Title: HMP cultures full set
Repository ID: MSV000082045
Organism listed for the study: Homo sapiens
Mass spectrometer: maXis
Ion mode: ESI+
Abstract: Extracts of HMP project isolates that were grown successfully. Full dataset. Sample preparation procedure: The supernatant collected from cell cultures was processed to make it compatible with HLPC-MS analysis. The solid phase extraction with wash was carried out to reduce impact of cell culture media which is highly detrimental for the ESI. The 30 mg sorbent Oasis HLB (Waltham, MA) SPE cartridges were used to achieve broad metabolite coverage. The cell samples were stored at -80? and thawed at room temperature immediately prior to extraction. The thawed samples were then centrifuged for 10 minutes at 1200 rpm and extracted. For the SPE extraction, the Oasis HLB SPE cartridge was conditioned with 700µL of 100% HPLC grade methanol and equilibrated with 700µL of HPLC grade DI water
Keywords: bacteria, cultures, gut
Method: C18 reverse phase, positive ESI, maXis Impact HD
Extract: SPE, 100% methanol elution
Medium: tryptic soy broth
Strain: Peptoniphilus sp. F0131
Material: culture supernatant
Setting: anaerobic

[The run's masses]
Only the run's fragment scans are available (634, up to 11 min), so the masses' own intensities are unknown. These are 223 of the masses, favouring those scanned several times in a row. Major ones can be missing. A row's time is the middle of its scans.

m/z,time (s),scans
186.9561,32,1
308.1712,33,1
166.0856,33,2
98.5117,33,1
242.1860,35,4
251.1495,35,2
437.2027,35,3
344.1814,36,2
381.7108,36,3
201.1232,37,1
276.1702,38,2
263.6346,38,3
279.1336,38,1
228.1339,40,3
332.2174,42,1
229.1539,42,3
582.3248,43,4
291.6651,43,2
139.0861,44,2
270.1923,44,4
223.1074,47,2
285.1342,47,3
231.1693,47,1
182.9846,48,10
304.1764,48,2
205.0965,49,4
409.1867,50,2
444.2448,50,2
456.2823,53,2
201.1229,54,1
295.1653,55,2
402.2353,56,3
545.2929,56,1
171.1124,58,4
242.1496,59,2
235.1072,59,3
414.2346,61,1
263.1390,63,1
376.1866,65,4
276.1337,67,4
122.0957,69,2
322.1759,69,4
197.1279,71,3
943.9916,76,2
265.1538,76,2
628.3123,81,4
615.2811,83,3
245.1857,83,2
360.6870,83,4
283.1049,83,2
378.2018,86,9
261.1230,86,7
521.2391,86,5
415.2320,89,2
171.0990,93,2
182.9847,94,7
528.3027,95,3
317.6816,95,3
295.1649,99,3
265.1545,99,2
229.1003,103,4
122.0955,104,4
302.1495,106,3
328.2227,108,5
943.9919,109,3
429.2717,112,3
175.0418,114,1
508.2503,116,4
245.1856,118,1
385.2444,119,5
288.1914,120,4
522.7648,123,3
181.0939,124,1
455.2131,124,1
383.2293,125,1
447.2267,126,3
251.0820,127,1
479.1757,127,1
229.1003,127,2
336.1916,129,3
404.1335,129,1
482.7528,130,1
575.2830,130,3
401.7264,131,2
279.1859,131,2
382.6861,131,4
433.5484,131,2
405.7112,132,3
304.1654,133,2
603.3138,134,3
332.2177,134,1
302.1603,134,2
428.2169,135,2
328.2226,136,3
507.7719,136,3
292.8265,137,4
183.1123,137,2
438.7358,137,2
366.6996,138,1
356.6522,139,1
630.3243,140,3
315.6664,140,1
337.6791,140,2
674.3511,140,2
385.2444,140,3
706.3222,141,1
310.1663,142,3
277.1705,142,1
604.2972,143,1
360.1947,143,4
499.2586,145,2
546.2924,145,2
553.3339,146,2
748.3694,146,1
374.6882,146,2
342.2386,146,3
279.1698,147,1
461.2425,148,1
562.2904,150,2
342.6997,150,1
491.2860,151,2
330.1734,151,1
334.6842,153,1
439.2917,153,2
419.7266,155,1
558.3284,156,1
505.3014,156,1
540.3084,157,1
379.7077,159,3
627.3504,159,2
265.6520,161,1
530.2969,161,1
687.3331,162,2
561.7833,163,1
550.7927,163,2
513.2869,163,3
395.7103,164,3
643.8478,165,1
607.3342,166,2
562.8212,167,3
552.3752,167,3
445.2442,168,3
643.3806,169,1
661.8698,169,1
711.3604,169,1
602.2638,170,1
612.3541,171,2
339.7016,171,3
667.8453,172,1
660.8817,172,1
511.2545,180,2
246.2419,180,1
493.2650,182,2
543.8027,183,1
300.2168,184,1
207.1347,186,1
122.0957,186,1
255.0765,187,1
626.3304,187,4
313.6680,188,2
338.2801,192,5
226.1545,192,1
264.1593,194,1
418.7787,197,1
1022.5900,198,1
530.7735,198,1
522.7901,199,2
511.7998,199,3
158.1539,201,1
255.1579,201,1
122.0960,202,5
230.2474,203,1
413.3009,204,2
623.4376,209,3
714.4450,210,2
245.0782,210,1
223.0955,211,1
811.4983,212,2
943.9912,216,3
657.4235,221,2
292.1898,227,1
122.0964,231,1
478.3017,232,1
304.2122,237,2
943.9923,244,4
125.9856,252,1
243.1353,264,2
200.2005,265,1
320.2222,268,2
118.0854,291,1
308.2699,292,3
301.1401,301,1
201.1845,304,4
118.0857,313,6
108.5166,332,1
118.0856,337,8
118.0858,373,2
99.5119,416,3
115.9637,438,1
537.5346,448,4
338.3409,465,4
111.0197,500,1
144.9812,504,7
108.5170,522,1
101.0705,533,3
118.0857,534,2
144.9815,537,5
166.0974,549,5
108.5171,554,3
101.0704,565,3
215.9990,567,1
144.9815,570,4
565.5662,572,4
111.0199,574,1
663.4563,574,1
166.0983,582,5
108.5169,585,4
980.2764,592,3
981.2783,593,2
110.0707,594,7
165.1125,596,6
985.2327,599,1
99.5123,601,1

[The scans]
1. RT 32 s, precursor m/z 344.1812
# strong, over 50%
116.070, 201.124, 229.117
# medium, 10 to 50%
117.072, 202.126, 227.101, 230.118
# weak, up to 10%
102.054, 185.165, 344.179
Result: [M+H]+ of C15H25N3O6; a weak lead is Val-Glu-Pro, CC(C)C(N)C(=O)NC(CCC(=O)O)C(=O)N1CCCC1C(=O)O or something close to it. Class: Carboxylic acids and derivatives.
Fragment ions: 344.179: precursor | 230.118: C14H16NO2+ | 229.117: C10H17N2O4+ | 227.101: C10H15N2O4+ | 201.124: C9H17N2O3+ | 185.165: C10H21N2O+ | 116.070: C5H10NO2+ | 102.054: C4H8NO2+

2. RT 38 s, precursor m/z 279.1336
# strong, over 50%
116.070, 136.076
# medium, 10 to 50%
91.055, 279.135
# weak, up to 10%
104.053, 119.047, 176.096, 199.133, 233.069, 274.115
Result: Tentative: tyrosyl-proline (C14H18N2O4, [M+H]+), NC(Cc1ccc(O)cc1)C(=O)N1CCCC1C(=O)O, or a close isomer.
Fragment ions: 279.135: precursor | 136.076: C8H10NO+ | 116.070: C5H10NO2+ | 91.055: C7H7+

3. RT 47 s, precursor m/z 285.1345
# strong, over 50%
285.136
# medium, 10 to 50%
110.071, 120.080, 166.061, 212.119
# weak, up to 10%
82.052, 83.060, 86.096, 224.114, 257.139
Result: [M+H]+ of C15H16N4O2; a weak lead is CYCLO(-HIS-PHE), O=C1NC(Cc2cnc[nH]2)C(=O)NC1Cc1ccccc1 or something close to it. Class: Carboxylic acids and derivatives.
Fragment ions: 285.136: precursor | 257.139: C14H17N4O+ (CO lost) | 166.061: C7H8N3O2+ | 120.080: C8H10N+ | 110.071: C5H8N3+ | 86.096: C5H12N+ | 83.060: C4H7N2+

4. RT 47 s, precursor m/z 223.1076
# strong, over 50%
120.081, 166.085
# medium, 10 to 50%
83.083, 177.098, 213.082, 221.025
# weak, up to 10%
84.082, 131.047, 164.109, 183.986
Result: [M+H]+ of C11H14N2O3; a weak lead is Glycyl-phenylalanine, NCC(=O)NC(Cc1ccccc1)C(=O)O or something close to it. Class: Carboxylic acids and derivatives.
Candidates for C11H14N2O3 [M+H]+, with the chance of each: Glycyl-phenylalanine, NCC(=O)NC(Cc1ccccc1)C(=O)O: 43% | 2-(methylcarbamoylamino)-3-phenylpropanoic acid, CNC(=O)NC(Cc1ccccc1)C(=O)O: 6% | not listed: 51%
Fragment ions: 166.085: C9H12NO2+ (C2H3NO lost) | 120.081: C8H10N+

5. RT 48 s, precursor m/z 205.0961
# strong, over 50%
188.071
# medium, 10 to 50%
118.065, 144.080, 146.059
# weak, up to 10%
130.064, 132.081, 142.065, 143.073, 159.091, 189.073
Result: [M+H]+, C11H12N2O2, NC(Cc1c[nH]c2ccccc12)C(=O)O, Tryptophan [level 2] The isomer O=C(O)CNCc1c[nH]c2ccccc12 fits about as well. (Organoheterocyclic compounds > Indoles and derivatives).
Fragment ions: 188.071: C11H10NO2+ (NH3 lost) | 159.091: C10H11N2+ (CH2O2 lost) | 146.059: C9H8NO+ (C2H5NO lost) | 144.080: C10H10N+ (CH3NO2 lost) | 142.065: C10H8N+ (CH5NO2 lost) | 132.081: C9H10N+ (C2H3NO2 lost) | 130.064: C9H8N+ (C2H5NO2 lost) | 118.065: C8H8N+ (C3H5NO2 lost)

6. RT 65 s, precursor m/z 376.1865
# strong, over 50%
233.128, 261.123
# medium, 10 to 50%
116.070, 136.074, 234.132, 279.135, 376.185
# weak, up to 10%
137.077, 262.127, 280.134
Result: Likely Pro-Tyr-Pro, O=C(NC(Cc1ccc(O)cc1)C(=O)N1CCCC1C(=O)O)C1CCCN1 or a close isomer (C19H25N3O5, [M+H]+).
Fragment ions: 376.185: precursor | 280.134: C18H18NO2+ | 261.123: C14H17N2O3+ | 233.128: C13H17N2O2+ | 136.074: C8H10NO+ | 116.070: C5H10NO2+

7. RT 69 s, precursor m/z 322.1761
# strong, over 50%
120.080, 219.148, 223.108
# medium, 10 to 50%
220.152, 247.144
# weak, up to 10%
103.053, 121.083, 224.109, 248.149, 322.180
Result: Likely Val-Phe-Gly, CC(C)C(N)C(=O)NC(Cc1ccccc1)C(=O)NCC(=O)O or a close isomer (C16H23N3O4, [M+H]+). Class: Polypeptides.
Fragment ions: 247.144: C14H19N2O2+ (C2H5NO2 lost) | 223.108: C11H15N2O3+ (C5H9NO lost) | 219.148: C13H19N2O+ | 120.080: C8H10N+

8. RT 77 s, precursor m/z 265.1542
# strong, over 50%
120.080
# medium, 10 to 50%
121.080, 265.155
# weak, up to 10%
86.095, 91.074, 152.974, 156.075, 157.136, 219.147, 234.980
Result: [M+H]+ of C14H20N2O3; a weak lead is Phenylalanylvaline, CC(C)C(NC(=O)C(N)Cc1ccccc1)C(=O)O or something close to it. This scan alone may not settle the call.
Candidates for C14H20N2O3 [M+H]+, with the chance of each: Phenylalanylvaline, CC(C)C(NC(=O)C(N)Cc1ccccc1)C(=O)O: 13% | not listed: 87%
Fragment ions: 265.155: precursor | 219.147: C13H19N2O+ (CH2O2 lost) | 120.080: C8H10N+ | 91.074: C4H11O2+

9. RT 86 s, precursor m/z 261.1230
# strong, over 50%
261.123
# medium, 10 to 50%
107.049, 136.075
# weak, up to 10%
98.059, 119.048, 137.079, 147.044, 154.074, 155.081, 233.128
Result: C14H16N2O3, [M+H]+: cyclo(tyrosyl-prolyl) or an isomer (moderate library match). O=C1C(Cc2ccc(O)cc2)N=C(O)C2CCCN12. (Carboxylic acids and derivatives).
Fragment ions: 261.123: precursor | 233.128: C13H17N2O2+ (CO lost) | 155.081: C7H11N2O2+ | 154.074: C7H10N2O2+• | 147.044: C9H7O2+ | 136.075: C8H10NO+ | 119.048: C8H7O+ | 107.049: C7H7O+ | 98.059: C5H8NO+

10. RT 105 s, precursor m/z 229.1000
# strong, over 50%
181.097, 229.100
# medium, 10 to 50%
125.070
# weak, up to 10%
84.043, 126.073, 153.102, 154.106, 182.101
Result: [M+H]+ of C10H16N2O2S; a weak lead is cyclo(methionylpropyl), CSCCC1NC(=O)C2CCCN2C1=O or something close to it.
Fragment ions: 229.100: precursor | 181.097: C9H13N2O2+ (CH4S lost) | 153.102: C8H13N2O+ (C2H4OS lost) | 125.070: C6H9N2O+

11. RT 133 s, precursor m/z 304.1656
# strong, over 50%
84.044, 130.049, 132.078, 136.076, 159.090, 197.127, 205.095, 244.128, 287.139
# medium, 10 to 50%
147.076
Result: [M+H]+ of C16H21N3O3; a weak lead is Val-trp, CC(C)C(N)C(=O)NC(Cc1c[nH]c2ccccc12)C(=O)O or something close to it. Class: Carboxylic acids and derivatives.
Candidates for C16H21N3O3 [M+H]+, with the chance of each: Val-trp, CC(C)C(N)C(=O)NC(Cc1c[nH]c2ccccc12)C(=O)O: 19% | tryptophylvaline, CC(C)C(NC(=O)C(N)Cc1c[nH]c2ccccc12)C(=O)O: 17% | not listed: 64%
Fragment ions: 287.139: C16H19N2O3+ (NH3 lost) | 205.095: C11H13N2O2+ (C5H9NO lost) | 197.127: C10H17N2O2+ | 159.090: C10H11N2+ | 147.076: C5H11N2O3+ | 136.076: C8H10NO+ | 130.049: C5H8NO3+ | 84.044: C4H6NO+

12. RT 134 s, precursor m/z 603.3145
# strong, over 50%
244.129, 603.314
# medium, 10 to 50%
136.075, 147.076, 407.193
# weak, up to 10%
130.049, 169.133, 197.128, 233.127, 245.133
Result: Likely CC(C)C(N)C(=O)N1CCCC1C(=O)NC(Cc1ccc(O)cc1)C(=O)N1CCCC1C(=O)NC(CCC(N)=O)C(=O)O or a close isomer (C29H42N6O8, [M+H]+). Class: Polypeptides.
Fragment ions: 603.314: precursor | 244.129: C10H18N3O4+ | 233.127: C13H17N2O2+ | 197.128: C10H17N2O2+ | 169.133: C9H17N2O+ | 147.076: C5H11N2O3+ | 136.075: C8H10NO+ | 130.049: C5H8NO3+

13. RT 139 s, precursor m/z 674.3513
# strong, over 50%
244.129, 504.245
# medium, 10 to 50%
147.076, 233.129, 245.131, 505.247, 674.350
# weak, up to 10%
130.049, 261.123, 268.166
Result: [M+H]+ of C32H47N7O9; a weak lead is CC(N)C(=O)NC(C(=O)N1CCCC1C(=O)NC(Cc1ccc(O)cc1)C(=O)N1CCCC1C(=O)NC(CCC(N)=O)C(=O)O)C(C)C or something close to it.
Fragment ions: 674.350: precursor | 268.166: C13H22N3O3+ | 261.123: C14H17N2O3+ | 233.129: C13H17N2O2+ | 147.076: C5H11N2O3+ | 130.049: C5H8NO3+

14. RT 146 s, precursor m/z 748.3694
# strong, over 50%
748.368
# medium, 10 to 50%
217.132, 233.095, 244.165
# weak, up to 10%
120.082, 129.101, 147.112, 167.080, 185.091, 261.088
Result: [M+H]+ of C35H53N7O9S; a weak lead is CSCCC(NC(=O)C(N)CCC(=O)O)C(=O)N1CCCC1C(=O)NC(Cc1ccccc1)C(=O)N1CCCC1C(=O)NC(CCCCN)C(=O)O or something close to it. Class: Polypeptides.
Fragment ions: 748.368: precursor | 244.165: C11H22N3O3+ | 217.132: C13H17N2O+ | 185.091: C8H13N2O3+ | 147.112: C6H15N2O2+ | 129.101: C6H13N2O+

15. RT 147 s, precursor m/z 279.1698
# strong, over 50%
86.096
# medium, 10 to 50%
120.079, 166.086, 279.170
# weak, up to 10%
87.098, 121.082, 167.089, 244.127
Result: [M+H]+ of C15H22N2O3; a weak lead is H-Leu-Phe-OH, CC(C)CC(N)C(=O)NC(Cc1ccccc1)C(=O)O or something close to it. Class: Carboxylic acids and derivatives.
Fragment ions: 279.170: precursor | 166.086: C9H12NO2+ | 86.096: C5H12N+

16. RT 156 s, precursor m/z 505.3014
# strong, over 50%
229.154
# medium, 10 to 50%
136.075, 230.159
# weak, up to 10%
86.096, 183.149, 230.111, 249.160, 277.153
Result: [M+H]+ of C26H40N4O6; a weak lead is CCC(C)C(NC(=O)C1CCCN1C(=O)C(NC(=O)C(N)Cc1ccc(O)cc1)C(C)CC)C(=O)O or something close to it. Class: Polypeptides.
Candidates for C26H40N4O6 [M+H]+, with the chance of each: CCC(C)C(NC(=O)C1CCCN1C(=O)C(NC(=O)C(N)Cc1ccc(O)cc1)C(C)CC)C(=O)O: 38% | CCC(C)C(NC(=O)C1CCCN1C(=O)C(CC(C)C)NC(=O)C(N)Cc1ccc(O)cc1)C(=O)O (in silico): 3% | CCC(C)C(NC(=O)C(N)Cc1ccc(O)cc1)C(=O)N1CCCC1C(=O)NC(CC(C)C)C(=O)O (in silico): 3% | not listed: 56%
Fragment ions: 277.153: C15H21N2O3+ | 249.160: C14H21N2O2+ | 229.154: C11H21N2O3+ | 136.075: C8H10NO+ | 86.096: C5H12N+

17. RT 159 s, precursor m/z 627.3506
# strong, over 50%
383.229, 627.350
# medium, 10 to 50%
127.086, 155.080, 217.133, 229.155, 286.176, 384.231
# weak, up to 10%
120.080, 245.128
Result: Likely Isoleucine, L-prolyl-phenylalanyl-prolylglycyl-prolyl-, CCC(C)C(NC(=O)C1CCCN1C(=O)CNC(=O)C1CCCN1C(=O)C(Cc1ccccc1)NC(=O)C1CCCN1)C(=O)O or a close isomer (C32H46N6O7, [M+H]+). Class: Polypeptides.
Fragment ions: 627.350: precursor | 286.176: C13H24N3O4+ | 245.128: C14H17N2O2+ | 229.155: C11H21N2O3+ | 217.133: C13H17N2O+ | 155.080: C7H11N2O2+ | 127.086: C6H11N2O+ | 120.080: C8H10N+

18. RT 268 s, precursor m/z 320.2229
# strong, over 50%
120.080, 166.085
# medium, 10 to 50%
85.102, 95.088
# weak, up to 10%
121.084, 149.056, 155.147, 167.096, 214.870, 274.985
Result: [M+H]+ of C19H29NO3; a weak lead is Phe-C10:0, CCCCCCCCCC(=O)NC(Cc1ccccc1)C(=O)O or something close to it. This scan alone may not settle the call.
Candidates for C19H29NO3 [M+H]+, with the chance of each: Phe-C10:0, CCCCCCCCCC(=O)NC(Cc1ccccc1)C(=O)O: 39% | 2-(3,7-dimethyloctanoylamino)-3-phenylpropanoic acid, CC(C)CCCC(C)CC(=O)NC(Cc1ccccc1)C(=O)O: 3% | not listed: 58%
Fragment ions: 166.085: C9H12NO2+ | 120.080: C8H10N+ | 85.102: C6H13+

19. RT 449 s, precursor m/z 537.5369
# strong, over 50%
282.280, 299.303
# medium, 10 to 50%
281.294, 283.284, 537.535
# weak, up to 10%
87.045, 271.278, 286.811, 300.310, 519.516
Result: [M+H]+ of C34H68N2O2; a weak lead is N-[2-(hexadecanoylamino)ethyl]hexadecanamide, CCCCCCCCCCCCCCCC(=O)NCCNC(=O)CCCCCCCCCCCCCCC or something close to it. Class: Fatty Acyls.
Fragment ions: 537.535: precursor | 299.303: C18H39N2O+ | 282.280: C18H36NO+ | 281.294: C18H37N2+

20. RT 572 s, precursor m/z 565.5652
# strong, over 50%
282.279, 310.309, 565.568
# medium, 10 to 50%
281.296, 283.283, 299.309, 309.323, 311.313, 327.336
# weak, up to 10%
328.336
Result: Likely N-[2-(hexadecanoylamino)ethyl]octadecanamide, CCCCCCCCCCCCCCCCCC(=O)NCCNC(=O)CCCCCCCCCCCCCCC or a close isomer (C36H72N2O2, [M+H]+). Class: Fatty Acyls. This scan alone may not settle the call.
Fragment ions: 565.568: precursor | 327.336: C20H43N2O+ | 310.309: C20H40NO+ | 309.323: C20H41N2+ | 282.279: C18H36NO+ | 281.296: C18H37N2+

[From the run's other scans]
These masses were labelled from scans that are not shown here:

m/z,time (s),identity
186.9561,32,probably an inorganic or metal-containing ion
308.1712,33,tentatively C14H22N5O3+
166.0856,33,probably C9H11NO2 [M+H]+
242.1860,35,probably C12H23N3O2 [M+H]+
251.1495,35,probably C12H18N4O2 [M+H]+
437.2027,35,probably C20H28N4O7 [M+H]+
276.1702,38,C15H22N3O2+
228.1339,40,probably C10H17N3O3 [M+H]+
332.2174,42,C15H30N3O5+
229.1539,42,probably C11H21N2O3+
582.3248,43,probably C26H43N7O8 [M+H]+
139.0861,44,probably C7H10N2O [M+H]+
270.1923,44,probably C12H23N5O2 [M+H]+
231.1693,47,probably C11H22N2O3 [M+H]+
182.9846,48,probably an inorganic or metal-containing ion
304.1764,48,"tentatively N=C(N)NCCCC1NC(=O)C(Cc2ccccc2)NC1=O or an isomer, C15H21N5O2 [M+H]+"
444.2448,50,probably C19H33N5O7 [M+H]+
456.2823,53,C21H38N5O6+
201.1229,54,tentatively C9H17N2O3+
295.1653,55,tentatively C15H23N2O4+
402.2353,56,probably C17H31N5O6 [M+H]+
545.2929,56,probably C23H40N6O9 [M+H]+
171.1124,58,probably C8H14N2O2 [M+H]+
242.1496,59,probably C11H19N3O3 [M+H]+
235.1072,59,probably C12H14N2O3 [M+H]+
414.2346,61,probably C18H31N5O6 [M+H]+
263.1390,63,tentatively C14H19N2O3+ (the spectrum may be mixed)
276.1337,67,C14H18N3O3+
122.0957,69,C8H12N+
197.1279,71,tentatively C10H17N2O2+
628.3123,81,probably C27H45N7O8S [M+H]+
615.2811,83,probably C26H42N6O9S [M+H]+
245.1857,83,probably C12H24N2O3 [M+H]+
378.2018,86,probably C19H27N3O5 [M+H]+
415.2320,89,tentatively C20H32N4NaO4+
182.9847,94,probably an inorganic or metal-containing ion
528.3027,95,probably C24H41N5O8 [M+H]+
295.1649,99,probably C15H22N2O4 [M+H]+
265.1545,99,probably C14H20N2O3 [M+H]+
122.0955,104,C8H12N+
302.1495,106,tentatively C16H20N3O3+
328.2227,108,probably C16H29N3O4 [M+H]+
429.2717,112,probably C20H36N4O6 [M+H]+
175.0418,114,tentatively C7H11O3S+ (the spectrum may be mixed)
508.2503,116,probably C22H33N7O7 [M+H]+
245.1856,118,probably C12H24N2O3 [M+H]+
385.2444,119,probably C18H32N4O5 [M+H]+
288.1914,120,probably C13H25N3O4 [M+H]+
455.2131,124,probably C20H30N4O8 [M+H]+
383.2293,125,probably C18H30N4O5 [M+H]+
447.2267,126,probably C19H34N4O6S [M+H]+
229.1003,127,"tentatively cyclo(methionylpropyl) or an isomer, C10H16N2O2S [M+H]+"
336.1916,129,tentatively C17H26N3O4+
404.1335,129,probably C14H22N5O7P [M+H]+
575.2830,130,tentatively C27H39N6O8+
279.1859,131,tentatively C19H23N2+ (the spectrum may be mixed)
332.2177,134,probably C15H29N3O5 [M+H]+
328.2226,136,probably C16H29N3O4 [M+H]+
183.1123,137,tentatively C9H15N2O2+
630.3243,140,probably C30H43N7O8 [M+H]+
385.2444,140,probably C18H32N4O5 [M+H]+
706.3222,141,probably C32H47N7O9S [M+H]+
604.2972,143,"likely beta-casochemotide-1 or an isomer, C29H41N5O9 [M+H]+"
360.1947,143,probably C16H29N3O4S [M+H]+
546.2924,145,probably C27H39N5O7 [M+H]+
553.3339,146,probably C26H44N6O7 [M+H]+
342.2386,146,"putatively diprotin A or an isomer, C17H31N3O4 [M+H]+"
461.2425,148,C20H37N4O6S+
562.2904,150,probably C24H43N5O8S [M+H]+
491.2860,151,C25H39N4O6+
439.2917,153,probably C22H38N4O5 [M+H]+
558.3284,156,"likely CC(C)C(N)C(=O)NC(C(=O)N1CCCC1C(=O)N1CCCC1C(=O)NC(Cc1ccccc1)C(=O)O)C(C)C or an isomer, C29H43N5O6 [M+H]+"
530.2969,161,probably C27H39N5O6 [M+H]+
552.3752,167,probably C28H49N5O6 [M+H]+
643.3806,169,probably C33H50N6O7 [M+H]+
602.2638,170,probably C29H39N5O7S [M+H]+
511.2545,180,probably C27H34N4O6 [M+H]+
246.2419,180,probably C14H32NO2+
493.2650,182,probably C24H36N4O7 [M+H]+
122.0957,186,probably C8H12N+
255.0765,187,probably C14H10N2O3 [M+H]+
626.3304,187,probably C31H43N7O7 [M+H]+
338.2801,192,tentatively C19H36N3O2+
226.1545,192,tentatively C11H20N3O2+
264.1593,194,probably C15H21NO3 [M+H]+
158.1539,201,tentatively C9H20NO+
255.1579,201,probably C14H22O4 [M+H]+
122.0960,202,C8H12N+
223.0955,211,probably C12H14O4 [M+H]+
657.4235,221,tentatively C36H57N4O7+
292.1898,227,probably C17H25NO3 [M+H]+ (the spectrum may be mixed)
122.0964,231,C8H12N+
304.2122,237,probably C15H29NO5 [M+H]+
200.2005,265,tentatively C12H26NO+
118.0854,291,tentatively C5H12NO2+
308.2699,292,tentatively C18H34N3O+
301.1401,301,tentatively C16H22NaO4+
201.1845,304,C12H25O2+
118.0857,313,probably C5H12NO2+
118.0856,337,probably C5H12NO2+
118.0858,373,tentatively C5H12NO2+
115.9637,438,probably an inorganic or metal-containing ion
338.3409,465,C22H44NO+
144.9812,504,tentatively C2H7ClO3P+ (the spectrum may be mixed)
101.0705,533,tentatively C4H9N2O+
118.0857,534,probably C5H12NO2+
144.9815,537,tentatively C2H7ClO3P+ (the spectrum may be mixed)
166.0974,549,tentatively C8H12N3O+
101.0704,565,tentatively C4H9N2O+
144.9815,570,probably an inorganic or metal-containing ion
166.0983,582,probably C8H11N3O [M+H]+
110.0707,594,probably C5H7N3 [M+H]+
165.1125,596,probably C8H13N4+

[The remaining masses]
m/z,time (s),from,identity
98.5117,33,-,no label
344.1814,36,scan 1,"tentatively Val-Glu-Pro or an isomer, C15H25N3O6 [M+H]+"
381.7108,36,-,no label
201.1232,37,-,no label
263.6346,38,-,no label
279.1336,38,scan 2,"tentatively tyrosyl-proline or an isomer, C14H18N2O4 [M+H]+"
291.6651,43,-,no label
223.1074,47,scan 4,"tentatively Glycyl-phenylalanine or an isomer, C11H14N2O3 [M+H]+"
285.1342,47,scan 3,"tentatively CYCLO(-HIS-PHE) or an isomer, C15H16N4O2 [M+H]+"
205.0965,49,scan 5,"putatively Tryptophan or an isomer, C11H12N2O2 [M+H]+"
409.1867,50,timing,probably [2M+H]+ of the molecule that gives 205.0965 (putatively Tryptophan or an isomer)
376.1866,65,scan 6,"likely Pro-Tyr-Pro or an isomer, C19H25N3O5 [M+H]+"
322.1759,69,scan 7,"likely Val-Phe-Gly or an isomer, C16H23N3O4 [M+H]+"
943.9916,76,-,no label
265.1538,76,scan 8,"tentatively Phenylalanylvaline or an isomer, C14H20N2O3 [M+H]+"
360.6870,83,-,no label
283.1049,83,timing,probably [M+Na]+ of the molecule that gives 261.1230 (tentatively cyclo(tyrosyl-prolyl) or an isomer)
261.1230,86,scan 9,"tentatively cyclo(tyrosyl-prolyl) or an isomer, C14H16N2O3 [M+H]+"
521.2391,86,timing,probably [2M+H]+ of the molecule that gives 261.1230 (tentatively cyclo(tyrosyl-prolyl) or an isomer)
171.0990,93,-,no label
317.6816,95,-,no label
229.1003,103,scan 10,"tentatively cyclo(methionylpropyl) or an isomer, C10H16N2O2S [M+H]+"
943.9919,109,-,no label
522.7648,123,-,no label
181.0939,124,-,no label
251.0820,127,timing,probably [M+Na]+ of the molecule that gives 229.1003 (tentatively cyclo(methionylpropyl) or an isomer)
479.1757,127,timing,probably [2M+Na]+ of the molecule that gives 229.1003 (tentatively cyclo(methionylpropyl) or an isomer)
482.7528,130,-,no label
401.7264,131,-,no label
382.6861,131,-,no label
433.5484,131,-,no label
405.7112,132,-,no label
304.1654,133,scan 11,"tentatively Val-trp or an isomer, C16H21N3O3 [M+H]+"
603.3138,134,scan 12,"likely CC(C)C(N)C(=O)N1CCCC1C(=O)NC(Cc1ccc(O)cc1)C(=O)N1CCCC1C(=O)NC(CCC(N)=O)C(=O)O or an isomer, C29H42N6O8 [M+H]+"
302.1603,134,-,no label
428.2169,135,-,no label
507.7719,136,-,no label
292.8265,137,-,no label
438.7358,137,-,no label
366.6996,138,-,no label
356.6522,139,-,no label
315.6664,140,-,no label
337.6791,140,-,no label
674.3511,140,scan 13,"tentatively CC(N)C(=O)NC(C(=O)N1CCCC1C(=O)NC(Cc1ccc(O)cc1)C(=O)N1CCCC1C(=O)NC(CCC(N)=O)C(=O)O)C(C)C or an isomer, C32H47N7O9 [M+H]+"
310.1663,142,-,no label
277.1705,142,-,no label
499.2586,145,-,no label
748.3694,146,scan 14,"tentatively CSCCC(NC(=O)C(N)CCC(=O)O)C(=O)N1CCCC1C(=O)NC(Cc1ccccc1)C(=O)N1CCCC1C(=O)NC(CCCCN)C(=O)O or an isomer, C35H53N7O9S [M+H]+"
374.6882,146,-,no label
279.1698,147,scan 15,"tentatively H-Leu-Phe-OH or an isomer, C15H22N2O3 [M+H]+"
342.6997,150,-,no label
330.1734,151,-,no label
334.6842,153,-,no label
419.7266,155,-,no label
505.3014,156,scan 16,"tentatively CCC(C)C(NC(=O)C1CCCN1C(=O)C(NC(=O)C(N)Cc1ccc(O)cc1)C(C)CC)C(=O)O or an isomer, C26H40N4O6 [M+H]+"
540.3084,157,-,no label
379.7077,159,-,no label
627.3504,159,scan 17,"likely Isoleucine, L-prolyl-phenylalanyl-prolylglycyl-prolyl- or an isomer, C32H46N6O7 [M+H]+"
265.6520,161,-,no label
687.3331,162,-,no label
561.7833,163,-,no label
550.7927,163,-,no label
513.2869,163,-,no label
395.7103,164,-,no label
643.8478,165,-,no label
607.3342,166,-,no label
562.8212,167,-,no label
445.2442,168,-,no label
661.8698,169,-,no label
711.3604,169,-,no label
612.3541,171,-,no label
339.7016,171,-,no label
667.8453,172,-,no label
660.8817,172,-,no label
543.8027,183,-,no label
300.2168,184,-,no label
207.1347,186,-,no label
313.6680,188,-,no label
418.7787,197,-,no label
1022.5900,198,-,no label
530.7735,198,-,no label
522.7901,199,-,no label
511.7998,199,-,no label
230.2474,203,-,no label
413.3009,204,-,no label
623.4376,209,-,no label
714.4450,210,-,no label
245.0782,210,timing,probably [M+Na]+ of the molecule that gives 223.0955 (C12H14O4)
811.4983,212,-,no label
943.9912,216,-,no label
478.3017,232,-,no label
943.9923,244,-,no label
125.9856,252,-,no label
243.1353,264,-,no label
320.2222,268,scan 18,"tentatively Phe-C10:0 or an isomer, C19H29NO3 [M+H]+"
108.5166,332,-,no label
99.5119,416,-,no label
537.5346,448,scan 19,"tentatively N-[2-(hexadecanoylamino)ethyl]hexadecanamide or an isomer, C34H68N2O2 [M+H]+, usually a lab contaminant"
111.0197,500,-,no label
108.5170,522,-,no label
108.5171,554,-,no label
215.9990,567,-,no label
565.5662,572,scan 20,"likely N-[2-(hexadecanoylamino)ethyl]octadecanamide or an isomer, C36H72N2O2 [M+H]+, usually a lab contaminant"
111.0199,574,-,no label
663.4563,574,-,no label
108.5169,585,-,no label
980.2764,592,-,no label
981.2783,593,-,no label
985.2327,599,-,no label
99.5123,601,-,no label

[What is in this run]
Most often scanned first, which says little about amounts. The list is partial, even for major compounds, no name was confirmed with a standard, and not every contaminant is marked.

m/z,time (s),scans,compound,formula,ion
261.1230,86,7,tentatively cyclo(tyrosyl-prolyl) or an isomer,C14H16N2O3,[M+H]+
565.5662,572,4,"likely N-[2-(hexadecanoylamino)ethyl]octadecanamide or an isomer, usually a lab contaminant",C36H72N2O2,[M+H]+
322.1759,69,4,likely Val-Phe-Gly or an isomer,C16H23N3O4,[M+H]+
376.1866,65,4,likely Pro-Tyr-Pro or an isomer,C19H25N3O5,[M+H]+
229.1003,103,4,tentatively cyclo(methionylpropyl) or an isomer,C10H16N2O2S,[M+H]+
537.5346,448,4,"tentatively N-[2-(hexadecanoylamino)ethyl]hexadecanamide or an isomer, usually a lab contaminant",C34H68N2O2,[M+H]+
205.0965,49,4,putatively Tryptophan or an isomer,C11H12N2O2,[M+H]+
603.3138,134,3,likely CC(C)C(N)C(=O)N1CCCC1C(=O)NC(Cc1ccc(O)cc1)C(=O)N1CCCC1C(=O)NC(CCC(N)=O)C(=O)O or an isomer,C29H42N6O8,[M+H]+
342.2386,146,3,putatively diprotin A or an isomer,C17H31N3O4,[M+H]+
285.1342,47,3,tentatively CYCLO(-HIS-PHE) or an isomer,C15H16N4O2,[M+H]+
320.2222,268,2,tentatively Phe-C10:0 or an isomer,C19H29NO3,[M+H]+
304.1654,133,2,tentatively Val-trp or an isomer,C16H21N3O3,[M+H]+
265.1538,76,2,tentatively Phenylalanylvaline or an isomer,C14H20N2O3,[M+H]+
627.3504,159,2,"likely Isoleucine, L-prolyl-phenylalanyl-prolylglycyl-prolyl- or an isomer",C32H46N6O7,[M+H]+
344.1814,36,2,tentatively Val-Glu-Pro or an isomer,C15H25N3O6,[M+H]+
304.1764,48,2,tentatively N=C(N)NCCCC1NC(=O)C(Cc2ccccc2)NC1=O or an isomer,C15H21N5O2,[M+H]+
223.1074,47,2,tentatively Glycyl-phenylalanine or an isomer,C11H14N2O3,[M+H]+
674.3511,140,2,tentatively CC(N)C(=O)NC(C(=O)N1CCCC1C(=O)NC(Cc1ccc(O)cc1)C(=O)N1CCCC1C(=O)NC(CCC(N)=O)C(=O)O)C(C)C or an isomer,C32H47N7O9,[M+H]+
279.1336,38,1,tentatively tyrosyl-proline or an isomer,C14H18N2O4,[M+H]+
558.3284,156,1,likely CC(C)C(N)C(=O)NC(C(=O)N1CCCC1C(=O)N1CCCC1C(=O)NC(Cc1ccccc1)C(=O)O)C(C)C or an isomer,C29H43N5O6,[M+H]+
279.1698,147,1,tentatively H-Leu-Phe-OH or an isomer,C15H22N2O3,[M+H]+
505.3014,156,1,tentatively CCC(C)C(NC(=O)C1CCCN1C(=O)C(NC(=O)C(N)Cc1ccc(O)cc1)C(C)CC)C(=O)O or an isomer,C26H40N4O6,[M+H]+
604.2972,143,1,likely beta-casochemotide-1 or an isomer,C29H41N5O9,[M+H]+
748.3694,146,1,tentatively CSCCC(NC(=O)C(N)CCC(=O)O)C(=O)N1CCCC1C(=O)NC(Cc1ccccc1)C(=O)N1CCCC1C(=O)NC(CCCCN)C(=O)O or an isomer,C35H53N7O9S,[M+H]+